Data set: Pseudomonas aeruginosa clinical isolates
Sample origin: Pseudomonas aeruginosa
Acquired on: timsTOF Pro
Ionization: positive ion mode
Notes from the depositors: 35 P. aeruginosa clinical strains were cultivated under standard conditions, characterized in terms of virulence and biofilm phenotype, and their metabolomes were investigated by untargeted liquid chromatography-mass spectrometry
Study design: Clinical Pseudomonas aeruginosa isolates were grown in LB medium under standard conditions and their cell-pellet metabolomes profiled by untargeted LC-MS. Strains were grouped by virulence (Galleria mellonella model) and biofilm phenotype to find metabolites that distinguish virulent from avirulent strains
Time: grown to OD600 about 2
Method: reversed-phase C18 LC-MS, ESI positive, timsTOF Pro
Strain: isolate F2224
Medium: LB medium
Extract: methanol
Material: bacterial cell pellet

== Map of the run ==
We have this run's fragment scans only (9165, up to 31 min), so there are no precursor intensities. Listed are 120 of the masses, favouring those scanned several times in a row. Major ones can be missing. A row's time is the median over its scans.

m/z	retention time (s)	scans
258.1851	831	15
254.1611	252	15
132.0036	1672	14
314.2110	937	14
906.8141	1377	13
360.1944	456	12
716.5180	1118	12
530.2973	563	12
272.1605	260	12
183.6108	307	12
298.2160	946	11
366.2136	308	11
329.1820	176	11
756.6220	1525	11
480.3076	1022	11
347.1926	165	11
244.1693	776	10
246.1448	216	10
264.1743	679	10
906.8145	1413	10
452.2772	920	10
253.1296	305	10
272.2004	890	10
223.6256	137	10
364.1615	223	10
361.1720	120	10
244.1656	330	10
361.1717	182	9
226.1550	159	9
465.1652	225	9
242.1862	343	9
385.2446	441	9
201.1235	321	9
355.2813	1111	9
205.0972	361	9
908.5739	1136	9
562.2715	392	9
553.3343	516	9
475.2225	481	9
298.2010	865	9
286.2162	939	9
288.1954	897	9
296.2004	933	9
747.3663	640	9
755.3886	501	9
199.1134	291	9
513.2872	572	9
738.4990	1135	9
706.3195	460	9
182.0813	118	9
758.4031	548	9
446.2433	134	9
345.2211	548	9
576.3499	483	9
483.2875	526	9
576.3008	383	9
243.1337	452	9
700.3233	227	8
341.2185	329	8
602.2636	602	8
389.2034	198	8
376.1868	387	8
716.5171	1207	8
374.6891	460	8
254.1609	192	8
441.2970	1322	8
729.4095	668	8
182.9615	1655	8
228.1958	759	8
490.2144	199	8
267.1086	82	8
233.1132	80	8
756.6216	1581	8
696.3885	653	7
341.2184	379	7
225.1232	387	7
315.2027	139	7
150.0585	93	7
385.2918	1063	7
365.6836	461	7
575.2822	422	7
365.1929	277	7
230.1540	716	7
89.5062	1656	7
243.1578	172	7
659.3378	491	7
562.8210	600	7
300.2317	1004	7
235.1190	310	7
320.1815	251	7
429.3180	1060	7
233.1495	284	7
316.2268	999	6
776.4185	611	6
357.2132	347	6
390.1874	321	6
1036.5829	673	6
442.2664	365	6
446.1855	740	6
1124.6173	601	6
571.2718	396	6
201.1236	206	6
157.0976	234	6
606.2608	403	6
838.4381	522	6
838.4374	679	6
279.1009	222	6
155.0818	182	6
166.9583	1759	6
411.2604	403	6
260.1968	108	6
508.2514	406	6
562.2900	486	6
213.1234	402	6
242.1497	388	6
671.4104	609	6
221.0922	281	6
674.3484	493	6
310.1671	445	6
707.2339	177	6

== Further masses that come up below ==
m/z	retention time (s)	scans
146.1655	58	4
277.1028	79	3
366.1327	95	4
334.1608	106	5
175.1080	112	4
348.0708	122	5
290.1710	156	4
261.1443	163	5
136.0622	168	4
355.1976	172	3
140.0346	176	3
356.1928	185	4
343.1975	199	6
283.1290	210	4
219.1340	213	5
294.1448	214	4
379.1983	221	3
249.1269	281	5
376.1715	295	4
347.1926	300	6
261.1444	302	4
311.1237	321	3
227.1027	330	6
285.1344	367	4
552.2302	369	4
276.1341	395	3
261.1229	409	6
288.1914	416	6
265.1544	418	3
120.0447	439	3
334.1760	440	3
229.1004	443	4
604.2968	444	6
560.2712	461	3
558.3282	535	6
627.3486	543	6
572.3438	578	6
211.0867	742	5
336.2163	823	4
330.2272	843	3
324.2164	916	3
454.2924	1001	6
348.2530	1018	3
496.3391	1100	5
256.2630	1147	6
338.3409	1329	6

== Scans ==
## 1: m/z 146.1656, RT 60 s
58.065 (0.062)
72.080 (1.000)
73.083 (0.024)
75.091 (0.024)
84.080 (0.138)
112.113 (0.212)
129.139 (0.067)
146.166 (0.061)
C7H19N3, seen as [M+H]+. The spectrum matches spermidine, NCCCCNCCCN (MSI level 2). Class: Organic nitrogen compounds / Organonitrogen compounds.
Peak formulas, by exact mass: m/z 58.065 C3H8N+; m/z 72.080 C4H10N+ (piece *CCCCN); m/z 75.091 C3H11N2+; m/z 129.139 C7H17N2+; m/z 146.166 C7H20N3+ (precursor)

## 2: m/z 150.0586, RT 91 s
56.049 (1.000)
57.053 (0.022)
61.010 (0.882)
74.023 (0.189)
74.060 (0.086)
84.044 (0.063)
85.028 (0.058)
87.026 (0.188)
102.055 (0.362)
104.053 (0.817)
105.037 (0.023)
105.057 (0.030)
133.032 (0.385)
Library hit: Methionine; C5H11NO2S; [M+H]+; CSCCC(N)C(=O)O. Belongs to Organic acids and derivatives > Carboxylic acids and derivatives.
Peak formulas, by exact mass: m/z 56.049 C3H6N+; m/z 61.010 C2H5S+; m/z 74.023 C2H4NO2+; m/z 74.060 C3H8NO+; m/z 84.044 C4H6NO+; m/z 85.028 C4H5O2+; m/z 87.026 C4H7S+; m/z 102.055 C4H8NO2+; m/z 104.053 C4H10NS+; m/z 105.037 C4H9OS+; m/z 133.032 C5H9O2S+

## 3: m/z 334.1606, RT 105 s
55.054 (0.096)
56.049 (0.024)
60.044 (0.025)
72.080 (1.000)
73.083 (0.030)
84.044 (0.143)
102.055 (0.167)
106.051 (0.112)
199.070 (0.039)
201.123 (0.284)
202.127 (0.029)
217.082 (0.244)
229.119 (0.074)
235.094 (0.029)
Likely Val-Glu-Ser, CC(C)C(N)C(=O)NC(CCC(=O)O)C(=O)NC(CO)C(=O)O or a close isomer (C13H23N3O7, [M+H]+). (p = 0.74).
Peak formulas, by exact mass: m/z 55.054 C4H7+; m/z 72.080 C4H10N+; m/z 84.044 C4H6NO+; m/z 102.055 C4H8NO2+; m/z 106.051 C3H8NO3+; m/z 201.123 C9H17N2O3+; m/z 217.082 C8H13N2O5+; m/z 229.119 C10H17N2O4+

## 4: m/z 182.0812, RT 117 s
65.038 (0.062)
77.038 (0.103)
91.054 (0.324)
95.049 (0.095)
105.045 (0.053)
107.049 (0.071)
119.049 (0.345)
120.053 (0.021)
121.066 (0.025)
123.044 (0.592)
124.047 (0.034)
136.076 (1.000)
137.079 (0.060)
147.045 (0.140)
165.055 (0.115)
[M+H]+, C9H11NO3, NC(Cc1ccc(O)cc1)C(=O)O, Tyrosine [level 2]. Class: Organic acids and derivatives > Carboxylic acids and derivatives.
Peak formulas, by exact mass: m/z 65.038 C5H5+; m/z 77.038 C6H5+; m/z 91.054 C7H7+; m/z 95.049 C6H7O+; m/z 107.049 C7H7O+; m/z 119.049 C8H7O+; m/z 121.066 C8H9O+; m/z 123.044 C7H7O2+; m/z 136.076 C8H10NO+; m/z 147.045 C9H7O2+; m/z 165.055 C9H9O3+

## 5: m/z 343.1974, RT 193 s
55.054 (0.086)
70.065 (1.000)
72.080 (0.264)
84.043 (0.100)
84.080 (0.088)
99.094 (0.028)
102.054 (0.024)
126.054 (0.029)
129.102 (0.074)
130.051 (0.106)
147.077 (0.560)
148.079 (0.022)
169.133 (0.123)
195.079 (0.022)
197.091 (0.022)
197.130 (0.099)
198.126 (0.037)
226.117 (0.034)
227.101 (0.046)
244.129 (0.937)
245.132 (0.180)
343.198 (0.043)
Tentatively Val-Pro-Gln, CC(C)C(N)C(=O)N1CCCC1C(=O)NC(CCC(N)=O)C(=O)O or a related isomer (C15H26N4O5, [M+H]+). (p = 0.59). Likely class: Carboxylic acids and derivatives.
Peak formulas, by exact mass: m/z 55.054 C4H7+; m/z 70.065 C4H8N+; m/z 72.080 C4H10N+; m/z 84.080 C5H10N+; m/z 129.102 C6H13N2O+; m/z 147.077 C5H11N2O3+; m/z 169.133 C9H17N2O+; m/z 244.129 C10H18N3O4+; m/z 343.198 C15H27N4O5+ (precursor)

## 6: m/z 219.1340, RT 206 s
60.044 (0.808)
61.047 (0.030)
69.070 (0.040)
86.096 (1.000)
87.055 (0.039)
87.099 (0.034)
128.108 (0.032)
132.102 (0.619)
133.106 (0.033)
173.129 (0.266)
[M+H]+, C9H18N2O4, CC(C)CC(NC(=O)C(N)CO)C(=O)O, Serylleucine [level 2] No standard was run, so an isomer is possible. Belongs to Carboxylic acids and derivatives.
Peak formulas, by exact mass: m/z 60.044 C2H6NO+; m/z 69.070 C5H9+; m/z 86.096 C5H12N+; m/z 87.055 C3H7N2O+; m/z 128.108 C7H14NO+; m/z 132.102 C6H14NO2+; m/z 173.129 C8H17N2O2+

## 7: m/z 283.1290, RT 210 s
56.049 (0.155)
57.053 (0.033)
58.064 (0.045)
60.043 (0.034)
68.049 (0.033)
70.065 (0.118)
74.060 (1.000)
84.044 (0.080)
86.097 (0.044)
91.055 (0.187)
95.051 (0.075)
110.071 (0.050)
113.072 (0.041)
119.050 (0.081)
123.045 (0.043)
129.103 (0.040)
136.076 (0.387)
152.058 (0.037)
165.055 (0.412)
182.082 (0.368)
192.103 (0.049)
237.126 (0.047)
Likely Thr-Tyr, CC(O)C(N)C(=O)NC(Cc1ccc(O)cc1)C(=O)O or a close isomer (C13H18N2O5, [M+H]+). (p = 0.74). Likely class: Carboxylic acids and derivatives.
Peak formulas, by exact mass: m/z 56.049 C3H6N+; m/z 58.064 C3H8N+; m/z 70.065 C4H8N+; m/z 74.060 C3H8NO+; m/z 84.044 C4H6NO+; m/z 86.097 C5H12N+; m/z 91.055 C7H7+; m/z 113.072 C5H9N2O+; m/z 119.050 C8H7O+; m/z 129.103 C6H13N2O+; m/z 136.076 C8H10NO+; m/z 165.055 C9H9O3+; m/z 182.082 C9H12NO3+; m/z 192.103 C11H14NO2+

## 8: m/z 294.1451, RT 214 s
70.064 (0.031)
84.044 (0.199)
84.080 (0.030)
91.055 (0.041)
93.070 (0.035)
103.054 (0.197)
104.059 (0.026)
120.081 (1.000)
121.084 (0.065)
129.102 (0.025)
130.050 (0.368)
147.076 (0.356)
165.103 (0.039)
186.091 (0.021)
Formula C14H19N3O4, ion [M+H]+. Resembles Phe-Gln (NC(=O)CCC(NC(=O)C(N)Cc1ccccc1)C(=O)O) but not peak for peak; possibly an isomer. (Carboxylic acids and derivatives).
Peak formulas, by exact mass: m/z 84.044 C4H6NO+; m/z 120.081 C8H10N+; m/z 129.102 C6H13N2O+; m/z 130.050 C5H8NO3+; m/z 147.076 C5H11N2O3+

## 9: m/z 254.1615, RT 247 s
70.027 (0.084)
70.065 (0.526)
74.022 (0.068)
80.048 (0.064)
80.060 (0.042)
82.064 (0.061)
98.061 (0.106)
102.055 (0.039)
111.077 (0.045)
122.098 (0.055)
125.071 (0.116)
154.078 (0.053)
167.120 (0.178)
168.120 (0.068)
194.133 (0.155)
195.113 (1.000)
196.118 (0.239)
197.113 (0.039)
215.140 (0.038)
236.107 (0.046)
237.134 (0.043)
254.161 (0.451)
Tentatively Verpacamide A, NC(N)=NCCCC1NC(=O)C2CCCN2C1=O or a related isomer (C11H19N5O2, [M+H]+). (p = 0.60). Likely class: Carboxylic acids and derivatives. A better scan would help confirm this.
Peak formulas, by exact mass: m/z 70.065 C4H8N+; m/z 82.064 C5H8N+; m/z 98.061 C5H8NO+; m/z 122.098 C8H12N+; m/z 125.071 C6H9N2O+; m/z 195.113 C10H15N2O2+; m/z 254.161 C11H20N5O2+ (precursor)

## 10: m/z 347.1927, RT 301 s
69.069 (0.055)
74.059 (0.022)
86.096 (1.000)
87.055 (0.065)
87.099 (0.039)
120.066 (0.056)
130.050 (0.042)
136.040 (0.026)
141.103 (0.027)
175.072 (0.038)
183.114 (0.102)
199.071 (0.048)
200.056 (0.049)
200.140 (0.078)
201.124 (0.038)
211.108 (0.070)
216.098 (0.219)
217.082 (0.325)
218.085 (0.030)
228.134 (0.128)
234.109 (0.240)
Tentatively Ile-Asn-Thr, CCC(C)C(N)C(=O)NC(CC(N)=O)C(=O)NC(C(=O)O)C(C)O or a related isomer (C14H26N4O6, [M+H]+). (p = 0.52). Likely class: Polypeptides.
Peak formulas, by exact mass: m/z 69.069 C5H9+; m/z 86.096 C5H12N+; m/z 87.055 C3H7N2O+; m/z 120.066 C4H10NO3+; m/z 130.050 C5H8NO3+; m/z 183.114 C9H15N2O2+; m/z 199.071 C8H11N2O4+; m/z 200.056 C8H10NO5+; m/z 200.140 C9H18N3O2+; m/z 211.108 C10H15N2O3+; m/z 216.098 C8H14N3O4+; m/z 217.082 C8H13N2O5+; m/z 228.134 C10H18N3O3+; m/z 234.109 C8H16N3O5+
Ranked candidates for C14H26N4O6 [M+H]+: Ile-Asn-Thr, CCC(C)C(N)C(=O)NC(CC(N)=O)C(=O)NC(C(=O)O)C(C)O: 0.42; Leu-Asn-Thr, CC(C)CC(N)C(=O)NC(CC(N)=O)C(=O)NC(C(=O)O)C(C)O: 0.07; not listed: 0.51

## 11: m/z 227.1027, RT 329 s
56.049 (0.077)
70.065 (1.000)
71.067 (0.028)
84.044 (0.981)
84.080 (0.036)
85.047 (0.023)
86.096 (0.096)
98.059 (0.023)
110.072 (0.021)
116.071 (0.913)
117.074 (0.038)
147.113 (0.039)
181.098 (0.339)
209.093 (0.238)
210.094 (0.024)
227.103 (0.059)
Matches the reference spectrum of PyroGlu-Pro. Formula C10H14N2O4, ion [M+H]+, structure C1CC(C(=O)O)N(C(=O)C2CCC(=O)N2)C1. Compound class: Carboxylic acids and derivatives.
Peak formulas, by exact mass: m/z 56.049 C3H6N+; m/z 70.065 C4H8N+ pyrrolinium (proline/pyrrolidine immonium); m/z 84.044 C4H6NO+ (piece *C1CCC(=O)N1); m/z 84.080 C5H10N+; m/z 86.096 C5H12N+; m/z 98.059 C5H8NO+; m/z 116.071 C5H10NO2+; m/z 181.098 C9H13N2O2+; m/z 209.093 C10H13N2O3+; m/z 227.103 C10H15N2O4+ (precursor)

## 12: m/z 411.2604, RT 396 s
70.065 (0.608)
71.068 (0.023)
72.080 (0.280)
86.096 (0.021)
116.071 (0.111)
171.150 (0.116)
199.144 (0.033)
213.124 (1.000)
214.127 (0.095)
Likely CC(C)C(N)C(=O)NC(C(=O)N1CCCC1C(=O)N1CCCC1C(=O)O)C(C)C or a close isomer (C20H34N4O5, [M+H]+). (p = 0.76). Likely class: Polypeptides.
Peak formulas, by exact mass: m/z 70.065 C4H8N+; m/z 72.080 C4H10N+; m/z 116.071 C5H10NO2+; m/z 171.150 C9H19N2O+; m/z 213.124 C10H17N2O3+

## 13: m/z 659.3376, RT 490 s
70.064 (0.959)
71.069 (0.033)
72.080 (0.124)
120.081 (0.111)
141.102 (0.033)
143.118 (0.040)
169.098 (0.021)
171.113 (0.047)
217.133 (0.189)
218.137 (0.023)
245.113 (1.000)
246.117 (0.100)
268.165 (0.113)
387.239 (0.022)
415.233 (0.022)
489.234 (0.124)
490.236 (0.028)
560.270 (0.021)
Likely CC(NC(=O)C(N)C(C)C)C(=O)N1CCCC1C(=O)NC(Cc1ccccc1)C(=O)N1CCCC1C(=O)NC(CCC(=O)O)C(=O)O or a close isomer (C32H46N6O9, [M+H]+). (p = 0.74). Likely class: Carboxylic acids and derivatives.
Peak formulas, by exact mass: m/z 70.064 C4H8N+; m/z 72.080 C4H10N+; m/z 120.081 C8H10N+; m/z 171.113 C8H15N2O2+; m/z 217.133 C13H17N2O+; m/z 245.113 C10H17N2O5+; m/z 268.165 C13H22N3O3+; m/z 489.234 C24H33N4O7+

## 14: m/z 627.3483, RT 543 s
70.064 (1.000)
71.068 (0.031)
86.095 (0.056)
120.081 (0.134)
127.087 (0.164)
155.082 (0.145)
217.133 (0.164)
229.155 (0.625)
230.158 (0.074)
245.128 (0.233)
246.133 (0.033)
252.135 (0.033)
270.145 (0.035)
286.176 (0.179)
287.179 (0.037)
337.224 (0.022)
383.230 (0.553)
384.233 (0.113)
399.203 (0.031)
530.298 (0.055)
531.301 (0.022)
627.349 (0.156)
Likely Isoleucine, L-prolyl-phenylalanyl-prolylglycyl-prolyl-, CCC(C)C(NC(=O)C1CCCN1C(=O)CNC(=O)C1CCCN1C(=O)C(Cc1ccccc1)NC(=O)C1CCCN1)C(=O)O or a close isomer (C32H46N6O7, [M+H]+). (p = 0.74). Likely class: Polypeptides.
Peak formulas, by exact mass: m/z 70.064 C4H8N+; m/z 120.081 C8H10N+; m/z 127.087 C6H11N2O+; m/z 155.082 C7H11N2O2+; m/z 217.133 C13H17N2O+; m/z 229.155 C11H21N2O3+; m/z 245.128 C14H17N2O2+; m/z 286.176 C13H24N3O4+; m/z 383.230 C18H31N4O5+; m/z 530.298 C27H40N5O6+; m/z 627.349 C32H47N6O7+ (precursor)

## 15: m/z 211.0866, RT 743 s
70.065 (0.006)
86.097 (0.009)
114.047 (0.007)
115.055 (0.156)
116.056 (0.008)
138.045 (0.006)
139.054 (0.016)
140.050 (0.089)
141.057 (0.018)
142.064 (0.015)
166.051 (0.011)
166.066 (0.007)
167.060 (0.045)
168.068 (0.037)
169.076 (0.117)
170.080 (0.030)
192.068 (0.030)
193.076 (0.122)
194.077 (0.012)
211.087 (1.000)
Tentatively 1-acetyl beta carboline, CC(=O)c1nccc2c1[nH]c1ccccc12 or a related isomer (C13H10N2O, [M+H]+). (p = 0.58).
Peak formulas, by exact mass: m/z 115.055 C9H7+; m/z 139.054 C11H7+; m/z 140.050 C10H6N+; m/z 141.057 C10H7N+•; m/z 142.064 C10H8N+; m/z 167.060 C11H7N2+; m/z 168.068 C11H8N2+•; m/z 169.076 C11H9N2+; m/z 192.068 C13H8N2+•; m/z 193.076 C13H9N2+; m/z 211.087 C13H11N2O+ (precursor)
Ranked candidates for C13H10N2O [M+H]+: 1-acetyl beta carboline, CC(=O)c1nccc2c1[nH]c1ccccc12: 0.48; 1-(1H-perimidin-2-yl)ethanone, CC(=O)C1=Nc2cccc3cccc(c23)N1: 0.06; 1-(9H-pyrido[3,4-b]indol-4-yl)ethanone, CC(=O)c1cncc2[nH]c3ccccc3c12: 0.03; not listed: 0.43

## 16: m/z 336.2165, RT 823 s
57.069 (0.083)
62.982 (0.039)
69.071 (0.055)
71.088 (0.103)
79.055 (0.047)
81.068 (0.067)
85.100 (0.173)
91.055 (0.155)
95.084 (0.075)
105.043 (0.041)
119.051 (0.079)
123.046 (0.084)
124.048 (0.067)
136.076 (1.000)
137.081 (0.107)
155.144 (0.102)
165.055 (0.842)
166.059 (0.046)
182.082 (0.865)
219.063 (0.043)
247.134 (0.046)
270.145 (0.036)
Formula C19H29NO4, ion [M+H]+. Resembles C10:0 N-Acyl Tyrosine (C(CCC)CCCCCC(=O)NC(Cc1ccc(O)cc1)C(=O)O) but not peak for peak; possibly an isomer. Class: Organic acids and derivatives / Carboxylic acids and derivatives.
Peak formulas, by exact mass: m/z 91.055 C7H7+; m/z 136.076 C8H10NO+; m/z 155.144 C10H19O+; m/z 165.055 C9H9O3+; m/z 182.082 C9H12NO3+

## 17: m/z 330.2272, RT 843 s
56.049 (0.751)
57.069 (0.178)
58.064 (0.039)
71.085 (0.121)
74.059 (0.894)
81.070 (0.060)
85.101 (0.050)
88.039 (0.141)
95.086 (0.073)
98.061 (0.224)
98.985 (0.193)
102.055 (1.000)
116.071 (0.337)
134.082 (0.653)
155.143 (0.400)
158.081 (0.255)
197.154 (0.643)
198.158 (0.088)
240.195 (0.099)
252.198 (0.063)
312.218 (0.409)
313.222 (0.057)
[M+H]+ of C17H31NO5; best candidate, uncertain: methyl (2S)-4-hydroxy-2-(3-oxododecanoylamino)butanoate, CCCCCCCCCC(=O)CC(=O)NC(CCO)C(=O)OC. (p = 0.61). Likely class: Carboxylic acids and derivatives.
Peak formulas, by exact mass: m/z 56.049 C3H6N+; m/z 57.069 C4H9+; m/z 71.085 C5H11+; m/z 74.059 C3H8NO+; m/z 81.070 C6H9+; m/z 85.101 C6H13+; m/z 88.039 C3H6NO2+; m/z 95.086 C7H11+; m/z 98.061 C5H8NO+; m/z 102.055 C4H8NO2+; m/z 116.071 C5H10NO2+; m/z 134.082 C5H12NO3+; m/z 155.143 C10H19O+; m/z 158.081 C7H12NO3+; m/z 197.154 C12H21O2+; m/z 312.218 C17H30NO4+
Ranked candidates for C17H31NO5 [M+H]+: methyl (2S)-4-hydroxy-2-(3-oxododecanoylamino)butanoate, CCCCCCCCCC(=O)CC(=O)NC(CCO)C(=O)OC: 0.61; 4-hydroxy-2-(3-oxotridecanoylamino)butanoic acid, CCCCCCCCCCC(=O)CC(=O)NC(CCO)C(=O)O: 0.07; not listed: 0.32

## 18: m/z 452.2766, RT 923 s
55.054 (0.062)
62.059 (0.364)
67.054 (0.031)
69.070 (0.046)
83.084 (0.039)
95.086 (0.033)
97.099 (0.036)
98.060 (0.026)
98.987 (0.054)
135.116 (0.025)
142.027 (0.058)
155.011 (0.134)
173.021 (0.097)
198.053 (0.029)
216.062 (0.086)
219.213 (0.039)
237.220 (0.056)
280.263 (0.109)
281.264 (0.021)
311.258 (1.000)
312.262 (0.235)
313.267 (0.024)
lysophosphatidylethanolamine; LPE 16:1; C21H42NO7P; [M+H]+. Double-bond position and branching are not determined.
Peak formulas, by exact mass: m/z 55.054 C4H7+; m/z 62.059 C2H8NO+; m/z 69.070 C5H9+; m/z 142.027 C2H9NO4P+; m/z 155.011 C3H8O5P+; m/z 173.021 C3H10O6P+; m/z 280.263 C18H34NO+; m/z 311.258 C19H35O3+

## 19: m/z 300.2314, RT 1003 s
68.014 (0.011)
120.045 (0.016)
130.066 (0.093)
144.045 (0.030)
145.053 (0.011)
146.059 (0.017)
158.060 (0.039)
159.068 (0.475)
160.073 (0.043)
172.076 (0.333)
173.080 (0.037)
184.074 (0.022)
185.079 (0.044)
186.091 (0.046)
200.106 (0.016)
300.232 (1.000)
Tentatively 2-Undecyl-4(1H)-quinolinone, CCCCCCCCCCCc1cc(=O)c2ccccc2[nH]1 or a related isomer (C20H29NO, [M+H]+). (p = 0.58). Likely class: Quinolines and derivatives.
Peak formulas, by exact mass: m/z 130.066 C9H8N+; m/z 144.045 C9H6NO+; m/z 158.060 C10H8NO+; m/z 159.068 C10H9NO+•; m/z 172.076 C11H10NO+; m/z 186.091 C12H12NO+; m/z 300.232 C20H30NO+ (precursor)

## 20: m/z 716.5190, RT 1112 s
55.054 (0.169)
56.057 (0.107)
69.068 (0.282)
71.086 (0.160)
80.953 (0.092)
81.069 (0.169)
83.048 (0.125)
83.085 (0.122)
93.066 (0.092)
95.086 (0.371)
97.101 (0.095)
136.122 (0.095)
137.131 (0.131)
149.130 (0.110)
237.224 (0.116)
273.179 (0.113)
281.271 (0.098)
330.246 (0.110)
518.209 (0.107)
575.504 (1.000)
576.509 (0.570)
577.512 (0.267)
Level 3: PE 34:2 | C39H74NO8P | [M+H]+.
Peak formulas, by exact mass: m/z 55.054 C4H7+; m/z 71.086 C5H11+; m/z 81.069 C6H9+; m/z 83.085 C6H11+; m/z 95.086 C7H11+; m/z 97.101 C7H13+; m/z 575.504 C37H67O4+

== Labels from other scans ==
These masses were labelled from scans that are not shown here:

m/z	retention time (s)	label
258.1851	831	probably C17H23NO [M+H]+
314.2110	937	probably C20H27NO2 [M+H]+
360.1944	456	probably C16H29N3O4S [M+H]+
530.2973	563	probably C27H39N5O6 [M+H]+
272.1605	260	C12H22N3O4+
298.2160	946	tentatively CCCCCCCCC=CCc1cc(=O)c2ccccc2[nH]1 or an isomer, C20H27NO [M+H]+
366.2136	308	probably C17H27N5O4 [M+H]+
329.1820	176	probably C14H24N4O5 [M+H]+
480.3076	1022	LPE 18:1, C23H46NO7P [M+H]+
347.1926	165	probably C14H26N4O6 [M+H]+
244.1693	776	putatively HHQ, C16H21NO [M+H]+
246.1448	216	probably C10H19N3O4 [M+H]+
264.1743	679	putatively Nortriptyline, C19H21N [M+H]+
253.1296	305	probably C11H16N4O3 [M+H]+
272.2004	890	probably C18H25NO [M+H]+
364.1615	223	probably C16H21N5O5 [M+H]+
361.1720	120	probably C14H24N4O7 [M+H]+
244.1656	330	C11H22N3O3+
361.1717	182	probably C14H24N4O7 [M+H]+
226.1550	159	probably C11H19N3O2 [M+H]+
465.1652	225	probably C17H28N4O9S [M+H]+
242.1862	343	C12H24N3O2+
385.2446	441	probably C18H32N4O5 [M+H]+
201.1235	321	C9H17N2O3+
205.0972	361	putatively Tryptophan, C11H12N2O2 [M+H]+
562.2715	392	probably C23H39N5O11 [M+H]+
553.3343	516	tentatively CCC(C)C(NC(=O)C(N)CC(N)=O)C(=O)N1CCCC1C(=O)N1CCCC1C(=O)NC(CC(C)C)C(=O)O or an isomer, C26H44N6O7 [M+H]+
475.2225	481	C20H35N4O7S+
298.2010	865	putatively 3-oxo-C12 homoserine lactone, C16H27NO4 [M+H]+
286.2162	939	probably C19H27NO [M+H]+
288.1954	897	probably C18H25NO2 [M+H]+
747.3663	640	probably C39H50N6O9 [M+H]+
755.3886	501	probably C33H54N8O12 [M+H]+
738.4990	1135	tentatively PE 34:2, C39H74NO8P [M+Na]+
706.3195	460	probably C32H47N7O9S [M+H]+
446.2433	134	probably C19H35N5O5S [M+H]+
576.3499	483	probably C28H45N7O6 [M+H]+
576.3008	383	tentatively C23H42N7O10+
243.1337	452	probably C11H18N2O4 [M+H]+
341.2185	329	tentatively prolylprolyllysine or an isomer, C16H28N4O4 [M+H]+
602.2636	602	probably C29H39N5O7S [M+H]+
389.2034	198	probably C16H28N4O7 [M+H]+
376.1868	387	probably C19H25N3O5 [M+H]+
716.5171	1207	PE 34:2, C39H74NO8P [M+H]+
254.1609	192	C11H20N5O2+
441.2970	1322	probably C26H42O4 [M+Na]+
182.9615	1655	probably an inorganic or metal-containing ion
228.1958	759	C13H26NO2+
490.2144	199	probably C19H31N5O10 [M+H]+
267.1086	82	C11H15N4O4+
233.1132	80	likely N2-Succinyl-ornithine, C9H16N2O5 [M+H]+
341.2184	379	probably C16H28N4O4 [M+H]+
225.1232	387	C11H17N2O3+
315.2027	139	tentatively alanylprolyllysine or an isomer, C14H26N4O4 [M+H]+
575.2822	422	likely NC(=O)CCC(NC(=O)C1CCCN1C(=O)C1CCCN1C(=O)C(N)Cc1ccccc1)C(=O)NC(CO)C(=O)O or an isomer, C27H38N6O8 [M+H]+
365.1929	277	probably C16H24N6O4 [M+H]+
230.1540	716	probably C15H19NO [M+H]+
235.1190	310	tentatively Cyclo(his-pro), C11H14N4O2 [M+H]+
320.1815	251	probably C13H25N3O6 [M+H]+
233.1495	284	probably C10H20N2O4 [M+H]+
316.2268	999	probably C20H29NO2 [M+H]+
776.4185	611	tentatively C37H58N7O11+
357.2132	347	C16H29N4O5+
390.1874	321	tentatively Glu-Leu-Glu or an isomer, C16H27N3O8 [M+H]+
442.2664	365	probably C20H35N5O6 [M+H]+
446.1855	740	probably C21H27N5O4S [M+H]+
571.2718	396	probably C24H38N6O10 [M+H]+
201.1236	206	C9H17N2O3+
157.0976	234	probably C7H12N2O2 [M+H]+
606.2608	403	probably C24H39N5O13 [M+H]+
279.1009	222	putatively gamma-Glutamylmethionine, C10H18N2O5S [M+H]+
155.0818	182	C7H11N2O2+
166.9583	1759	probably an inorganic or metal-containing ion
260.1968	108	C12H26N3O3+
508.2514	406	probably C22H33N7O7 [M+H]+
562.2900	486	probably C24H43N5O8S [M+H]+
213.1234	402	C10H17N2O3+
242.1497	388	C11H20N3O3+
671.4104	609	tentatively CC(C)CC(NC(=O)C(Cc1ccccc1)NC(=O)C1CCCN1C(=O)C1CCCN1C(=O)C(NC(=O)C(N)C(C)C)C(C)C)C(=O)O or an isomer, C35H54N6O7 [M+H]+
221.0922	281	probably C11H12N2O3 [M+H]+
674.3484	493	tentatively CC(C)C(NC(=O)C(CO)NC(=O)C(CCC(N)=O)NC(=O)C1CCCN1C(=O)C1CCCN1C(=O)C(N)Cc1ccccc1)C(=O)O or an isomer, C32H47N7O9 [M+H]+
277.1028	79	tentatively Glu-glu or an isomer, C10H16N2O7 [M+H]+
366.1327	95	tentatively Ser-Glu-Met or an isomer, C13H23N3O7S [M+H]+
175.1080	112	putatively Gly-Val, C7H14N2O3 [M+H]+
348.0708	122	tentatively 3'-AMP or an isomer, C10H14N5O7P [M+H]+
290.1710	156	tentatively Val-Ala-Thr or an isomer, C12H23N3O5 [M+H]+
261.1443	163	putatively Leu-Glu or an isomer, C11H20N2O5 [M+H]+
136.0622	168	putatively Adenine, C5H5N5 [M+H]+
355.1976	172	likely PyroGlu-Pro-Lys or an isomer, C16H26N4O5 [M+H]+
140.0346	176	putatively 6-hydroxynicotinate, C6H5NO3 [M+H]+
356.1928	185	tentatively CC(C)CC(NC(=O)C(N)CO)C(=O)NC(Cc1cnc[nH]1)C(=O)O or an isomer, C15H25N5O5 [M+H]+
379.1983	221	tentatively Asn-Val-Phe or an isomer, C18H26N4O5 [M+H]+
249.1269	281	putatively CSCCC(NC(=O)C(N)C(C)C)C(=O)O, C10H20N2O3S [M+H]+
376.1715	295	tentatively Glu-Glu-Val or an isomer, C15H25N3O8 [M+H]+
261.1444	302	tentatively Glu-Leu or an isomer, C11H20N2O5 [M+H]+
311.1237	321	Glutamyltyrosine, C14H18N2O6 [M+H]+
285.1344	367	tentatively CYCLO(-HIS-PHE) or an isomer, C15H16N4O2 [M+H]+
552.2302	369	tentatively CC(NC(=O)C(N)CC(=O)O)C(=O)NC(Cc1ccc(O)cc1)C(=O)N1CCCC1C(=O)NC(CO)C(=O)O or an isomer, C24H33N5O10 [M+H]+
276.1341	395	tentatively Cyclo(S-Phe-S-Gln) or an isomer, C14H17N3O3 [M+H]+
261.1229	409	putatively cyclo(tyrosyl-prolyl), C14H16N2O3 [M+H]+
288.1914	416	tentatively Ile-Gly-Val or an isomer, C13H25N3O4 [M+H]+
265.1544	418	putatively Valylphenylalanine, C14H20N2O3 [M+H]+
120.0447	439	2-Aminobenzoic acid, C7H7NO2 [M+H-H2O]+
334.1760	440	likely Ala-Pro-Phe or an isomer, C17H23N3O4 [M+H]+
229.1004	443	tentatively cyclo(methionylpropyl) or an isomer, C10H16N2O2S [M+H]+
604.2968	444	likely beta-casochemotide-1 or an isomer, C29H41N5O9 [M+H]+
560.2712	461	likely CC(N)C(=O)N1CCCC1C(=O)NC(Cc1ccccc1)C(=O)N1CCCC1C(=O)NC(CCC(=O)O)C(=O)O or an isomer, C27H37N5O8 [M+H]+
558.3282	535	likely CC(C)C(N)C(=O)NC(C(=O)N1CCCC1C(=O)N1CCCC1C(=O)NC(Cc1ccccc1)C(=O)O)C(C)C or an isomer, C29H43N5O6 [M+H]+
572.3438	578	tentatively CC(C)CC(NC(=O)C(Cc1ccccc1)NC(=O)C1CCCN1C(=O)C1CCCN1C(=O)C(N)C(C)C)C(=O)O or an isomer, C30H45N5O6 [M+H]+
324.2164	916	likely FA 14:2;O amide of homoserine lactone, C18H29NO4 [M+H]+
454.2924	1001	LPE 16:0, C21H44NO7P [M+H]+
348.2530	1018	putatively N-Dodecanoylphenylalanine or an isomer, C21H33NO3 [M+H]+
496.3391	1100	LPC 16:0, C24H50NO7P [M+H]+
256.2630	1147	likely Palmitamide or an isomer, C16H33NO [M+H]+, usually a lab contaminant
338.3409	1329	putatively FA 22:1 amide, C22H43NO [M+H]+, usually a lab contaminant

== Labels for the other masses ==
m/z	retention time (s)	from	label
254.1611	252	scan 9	tentatively Verpacamide A or an isomer, C11H19N5O2 [M+H]+
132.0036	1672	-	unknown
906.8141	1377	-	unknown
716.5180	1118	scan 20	PE 34:2, C39H74NO8P [M+H]+
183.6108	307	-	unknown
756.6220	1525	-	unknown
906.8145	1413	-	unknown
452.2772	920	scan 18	LPE 16:1, C21H42NO7P [M+H]+
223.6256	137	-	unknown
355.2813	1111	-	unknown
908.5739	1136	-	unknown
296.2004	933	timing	probably [M+H-H2O]+ of the molecule that gives 314.2110 (C20H27NO2)
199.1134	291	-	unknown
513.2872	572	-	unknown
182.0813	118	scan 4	putatively Tyrosine, C9H11NO3 [M+H]+
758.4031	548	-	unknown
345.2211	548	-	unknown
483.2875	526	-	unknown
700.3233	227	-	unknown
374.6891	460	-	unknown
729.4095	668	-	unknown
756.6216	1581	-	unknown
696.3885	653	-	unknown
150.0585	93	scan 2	putatively Methionine, C5H11NO2S [M+H]+
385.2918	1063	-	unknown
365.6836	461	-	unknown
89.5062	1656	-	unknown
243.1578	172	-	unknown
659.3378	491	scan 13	likely CC(NC(=O)C(N)C(C)C)C(=O)N1CCCC1C(=O)NC(Cc1ccccc1)C(=O)N1CCCC1C(=O)NC(CCC(=O)O)C(=O)O or an isomer, C32H46N6O9 [M+H]+
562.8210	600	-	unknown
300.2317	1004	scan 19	tentatively 2-Undecyl-4(1H)-quinolinone or an isomer, C20H29NO [M+H]+
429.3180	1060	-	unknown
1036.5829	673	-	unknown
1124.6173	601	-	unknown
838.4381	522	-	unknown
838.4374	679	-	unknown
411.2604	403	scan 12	likely CC(C)C(N)C(=O)NC(C(=O)N1CCCC1C(=O)N1CCCC1C(=O)O)C(C)C or an isomer, C20H34N4O5 [M+H]+
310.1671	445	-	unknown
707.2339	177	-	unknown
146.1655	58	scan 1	putatively spermidine, C7H19N3 [M+H]+
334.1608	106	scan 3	likely Val-Glu-Ser or an isomer, C13H23N3O7 [M+H]+
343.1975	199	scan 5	tentatively Val-Pro-Gln or an isomer, C15H26N4O5 [M+H]+
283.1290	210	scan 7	likely Thr-Tyr or an isomer, C13H18N2O5 [M+H]+
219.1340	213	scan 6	putatively Serylleucine or an isomer, C9H18N2O4 [M+H]+
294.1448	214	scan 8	tentatively Phe-Gln or an isomer, C14H19N3O4 [M+H]+
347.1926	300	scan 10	tentatively Ile-Asn-Thr or an isomer, C14H26N4O6 [M+H]+
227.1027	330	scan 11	putatively PyroGlu-Pro, C10H14N2O4 [M+H]+
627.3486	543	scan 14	likely Isoleucine, L-prolyl-phenylalanyl-prolylglycyl-prolyl- or an isomer, C32H46N6O7 [M+H]+
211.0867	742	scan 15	tentatively 1-acetyl beta carboline or an isomer, C13H10N2O [M+H]+
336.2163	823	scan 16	tentatively C10:0 N-Acyl Tyrosine or an isomer, C19H29NO4 [M+H]+
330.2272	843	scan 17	tentatively methyl (2S)-4-hydroxy-2-(3-oxododecanoylamino)butanoate, C17H31NO5 [M+H]+

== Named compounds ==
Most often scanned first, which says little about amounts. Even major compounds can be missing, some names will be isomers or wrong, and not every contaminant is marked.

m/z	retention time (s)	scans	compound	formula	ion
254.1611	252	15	tentatively Verpacamide A or an isomer	C11H19N5O2	[M+H]+
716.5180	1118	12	PE 34:2	C39H74NO8P	[M+H]+
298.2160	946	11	tentatively CCCCCCCCC=CCc1cc(=O)c2ccccc2[nH]1 or an isomer	C20H27NO	[M+H]+
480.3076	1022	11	LPE 18:1	C23H46NO7P	[M+H]+
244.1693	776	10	putatively HHQ	C16H21NO	[M+H]+
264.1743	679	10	putatively Nortriptyline	C19H21N	[M+H]+
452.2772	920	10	LPE 16:1	C21H42NO7P	[M+H]+
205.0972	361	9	putatively Tryptophan	C11H12N2O2	[M+H]+
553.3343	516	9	tentatively CCC(C)C(NC(=O)C(N)CC(N)=O)C(=O)N1CCCC1C(=O)N1CCCC1C(=O)NC(CC(C)C)C(=O)O or an isomer	C26H44N6O7	[M+H]+
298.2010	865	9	putatively 3-oxo-C12 homoserine lactone	C16H27NO4	[M+H]+
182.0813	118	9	putatively Tyrosine	C9H11NO3	[M+H]+
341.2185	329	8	tentatively prolylprolyllysine or an isomer	C16H28N4O4	[M+H]+
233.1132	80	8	likely N2-Succinyl-ornithine	C9H16N2O5	[M+H]+
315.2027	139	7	tentatively alanylprolyllysine or an isomer	C14H26N4O4	[M+H]+
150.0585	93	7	putatively Methionine	C5H11NO2S	[M+H]+
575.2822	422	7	likely NC(=O)CCC(NC(=O)C1CCCN1C(=O)C1CCCN1C(=O)C(N)Cc1ccccc1)C(=O)NC(CO)C(=O)O or an isomer	C27H38N6O8	[M+H]+
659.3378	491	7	likely CC(NC(=O)C(N)C(C)C)C(=O)N1CCCC1C(=O)NC(Cc1ccccc1)C(=O)N1CCCC1C(=O)NC(CCC(=O)O)C(=O)O or an isomer	C32H46N6O9	[M+H]+
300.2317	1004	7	tentatively 2-Undecyl-4(1H)-quinolinone or an isomer	C20H29NO	[M+H]+
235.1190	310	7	tentatively Cyclo(his-pro)	C11H14N4O2	[M+H]+
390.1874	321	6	tentatively Glu-Leu-Glu or an isomer	C16H27N3O8	[M+H]+
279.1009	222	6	putatively gamma-Glutamylmethionine	C10H18N2O5S	[M+H]+
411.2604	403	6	likely CC(C)C(N)C(=O)NC(C(=O)N1CCCC1C(=O)N1CCCC1C(=O)O)C(C)C or an isomer	C20H34N4O5	[M+H]+
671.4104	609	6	tentatively CC(C)CC(NC(=O)C(Cc1ccccc1)NC(=O)C1CCCN1C(=O)C1CCCN1C(=O)C(NC(=O)C(N)C(C)C)C(C)C)C(=O)O or an isomer	C35H54N6O7	[M+H]+
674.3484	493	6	tentatively CC(C)C(NC(=O)C(CO)NC(=O)C(CCC(N)=O)NC(=O)C1CCCN1C(=O)C1CCCN1C(=O)C(N)Cc1ccccc1)C(=O)O or an isomer	C32H47N7O9	[M+H]+
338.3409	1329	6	putatively FA 22:1 amide, usually a lab contaminant	C22H43NO	[M+H]+
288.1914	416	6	tentatively Ile-Gly-Val or an isomer	C13H25N3O4	[M+H]+
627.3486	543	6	likely Isoleucine, L-prolyl-phenylalanyl-prolylglycyl-prolyl- or an isomer	C32H46N6O7	[M+H]+
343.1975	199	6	tentatively Val-Pro-Gln or an isomer	C15H26N4O5	[M+H]+
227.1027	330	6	putatively PyroGlu-Pro	C10H14N2O4	[M+H]+
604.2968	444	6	likely beta-casochemotide-1 or an isomer	C29H41N5O9	[M+H]+
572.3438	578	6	tentatively CC(C)CC(NC(=O)C(Cc1ccccc1)NC(=O)C1CCCN1C(=O)C1CCCN1C(=O)C(N)C(C)C)C(=O)O or an isomer	C30H45N5O6	[M+H]+
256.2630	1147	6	likely Palmitamide or an isomer, usually a lab contaminant	C16H33NO	[M+H]+
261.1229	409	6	putatively cyclo(tyrosyl-prolyl)	C14H16N2O3	[M+H]+
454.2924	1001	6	LPE 16:0	C21H44NO7P	[M+H]+
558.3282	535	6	likely CC(C)C(N)C(=O)NC(C(=O)N1CCCC1C(=O)N1CCCC1C(=O)NC(Cc1ccccc1)C(=O)O)C(C)C or an isomer	C29H43N5O6	[M+H]+
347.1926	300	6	tentatively Ile-Asn-Thr or an isomer	C14H26N4O6	[M+H]+
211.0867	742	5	tentatively 1-acetyl beta carboline or an isomer	C13H10N2O	[M+H]+
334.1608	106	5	likely Val-Glu-Ser or an isomer	C13H23N3O7	[M+H]+
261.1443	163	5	putatively Leu-Glu or an isomer	C11H20N2O5	[M+H]+
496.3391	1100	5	LPC 16:0	C24H50NO7P	[M+H]+
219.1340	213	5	putatively Serylleucine or an isomer	C9H18N2O4	[M+H]+
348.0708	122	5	tentatively 3'-AMP or an isomer	C10H14N5O7P	[M+H]+
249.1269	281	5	putatively CSCCC(NC(=O)C(N)C(C)C)C(=O)O	C10H20N2O3S	[M+H]+
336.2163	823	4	tentatively C10:0 N-Acyl Tyrosine or an isomer	C19H29NO4	[M+H]+
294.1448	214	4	tentatively Phe-Gln or an isomer	C14H19N3O4	[M+H]+
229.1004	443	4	tentatively cyclo(methionylpropyl) or an isomer	C10H16N2O2S	[M+H]+
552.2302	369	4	tentatively CC(NC(=O)C(N)CC(=O)O)C(=O)NC(Cc1ccc(O)cc1)C(=O)N1CCCC1C(=O)NC(CO)C(=O)O or an isomer	C24H33N5O10	[M+H]+
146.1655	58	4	putatively spermidine	C7H19N3	[M+H]+
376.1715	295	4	tentatively Glu-Glu-Val or an isomer	C15H25N3O8	[M+H]+
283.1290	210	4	likely Thr-Tyr or an isomer	C13H18N2O5	[M+H]+
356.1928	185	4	tentatively CC(C)CC(NC(=O)C(N)CO)C(=O)NC(Cc1cnc[nH]1)C(=O)O or an isomer	C15H25N5O5	[M+H]+
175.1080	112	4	putatively Gly-Val	C7H14N2O3	[M+H]+
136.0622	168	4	putatively Adenine	C5H5N5	[M+H]+
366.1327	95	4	tentatively Ser-Glu-Met or an isomer	C13H23N3O7S	[M+H]+
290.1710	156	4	tentatively Val-Ala-Thr or an isomer	C12H23N3O5	[M+H]+
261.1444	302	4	tentatively Glu-Leu or an isomer	C11H20N2O5	[M+H]+
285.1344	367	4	tentatively CYCLO(-HIS-PHE) or an isomer	C15H16N4O2	[M+H]+
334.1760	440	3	likely Ala-Pro-Phe or an isomer	C17H23N3O4	[M+H]+
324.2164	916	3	likely FA 14:2;O amide of homoserine lactone	C18H29NO4	[M+H]+
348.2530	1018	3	putatively N-Dodecanoylphenylalanine or an isomer	C21H33NO3	[M+H]+
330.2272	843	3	tentatively methyl (2S)-4-hydroxy-2-(3-oxododecanoylamino)butanoate	C17H31NO5	[M+H]+
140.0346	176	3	putatively 6-hydroxynicotinate	C6H5NO3	[M+H]+
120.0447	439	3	2-Aminobenzoic acid	C7H7NO2	[M+H-H2O]+
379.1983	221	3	tentatively Asn-Val-Phe or an isomer	C18H26N4O5	[M+H]+
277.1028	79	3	tentatively Glu-glu or an isomer	C10H16N2O7	[M+H]+
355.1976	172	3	likely PyroGlu-Pro-Lys or an isomer	C16H26N4O5	[M+H]+
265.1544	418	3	putatively Valylphenylalanine	C14H20N2O3	[M+H]+
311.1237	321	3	Glutamyltyrosine	C14H18N2O6	[M+H]+
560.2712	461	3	likely CC(N)C(=O)N1CCCC1C(=O)NC(Cc1ccccc1)C(=O)N1CCCC1C(=O)NC(CCC(=O)O)C(=O)O or an isomer	C27H37N5O8	[M+H]+
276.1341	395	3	tentatively Cyclo(S-Phe-S-Gln) or an isomer	C14H17N3O3	[M+H]+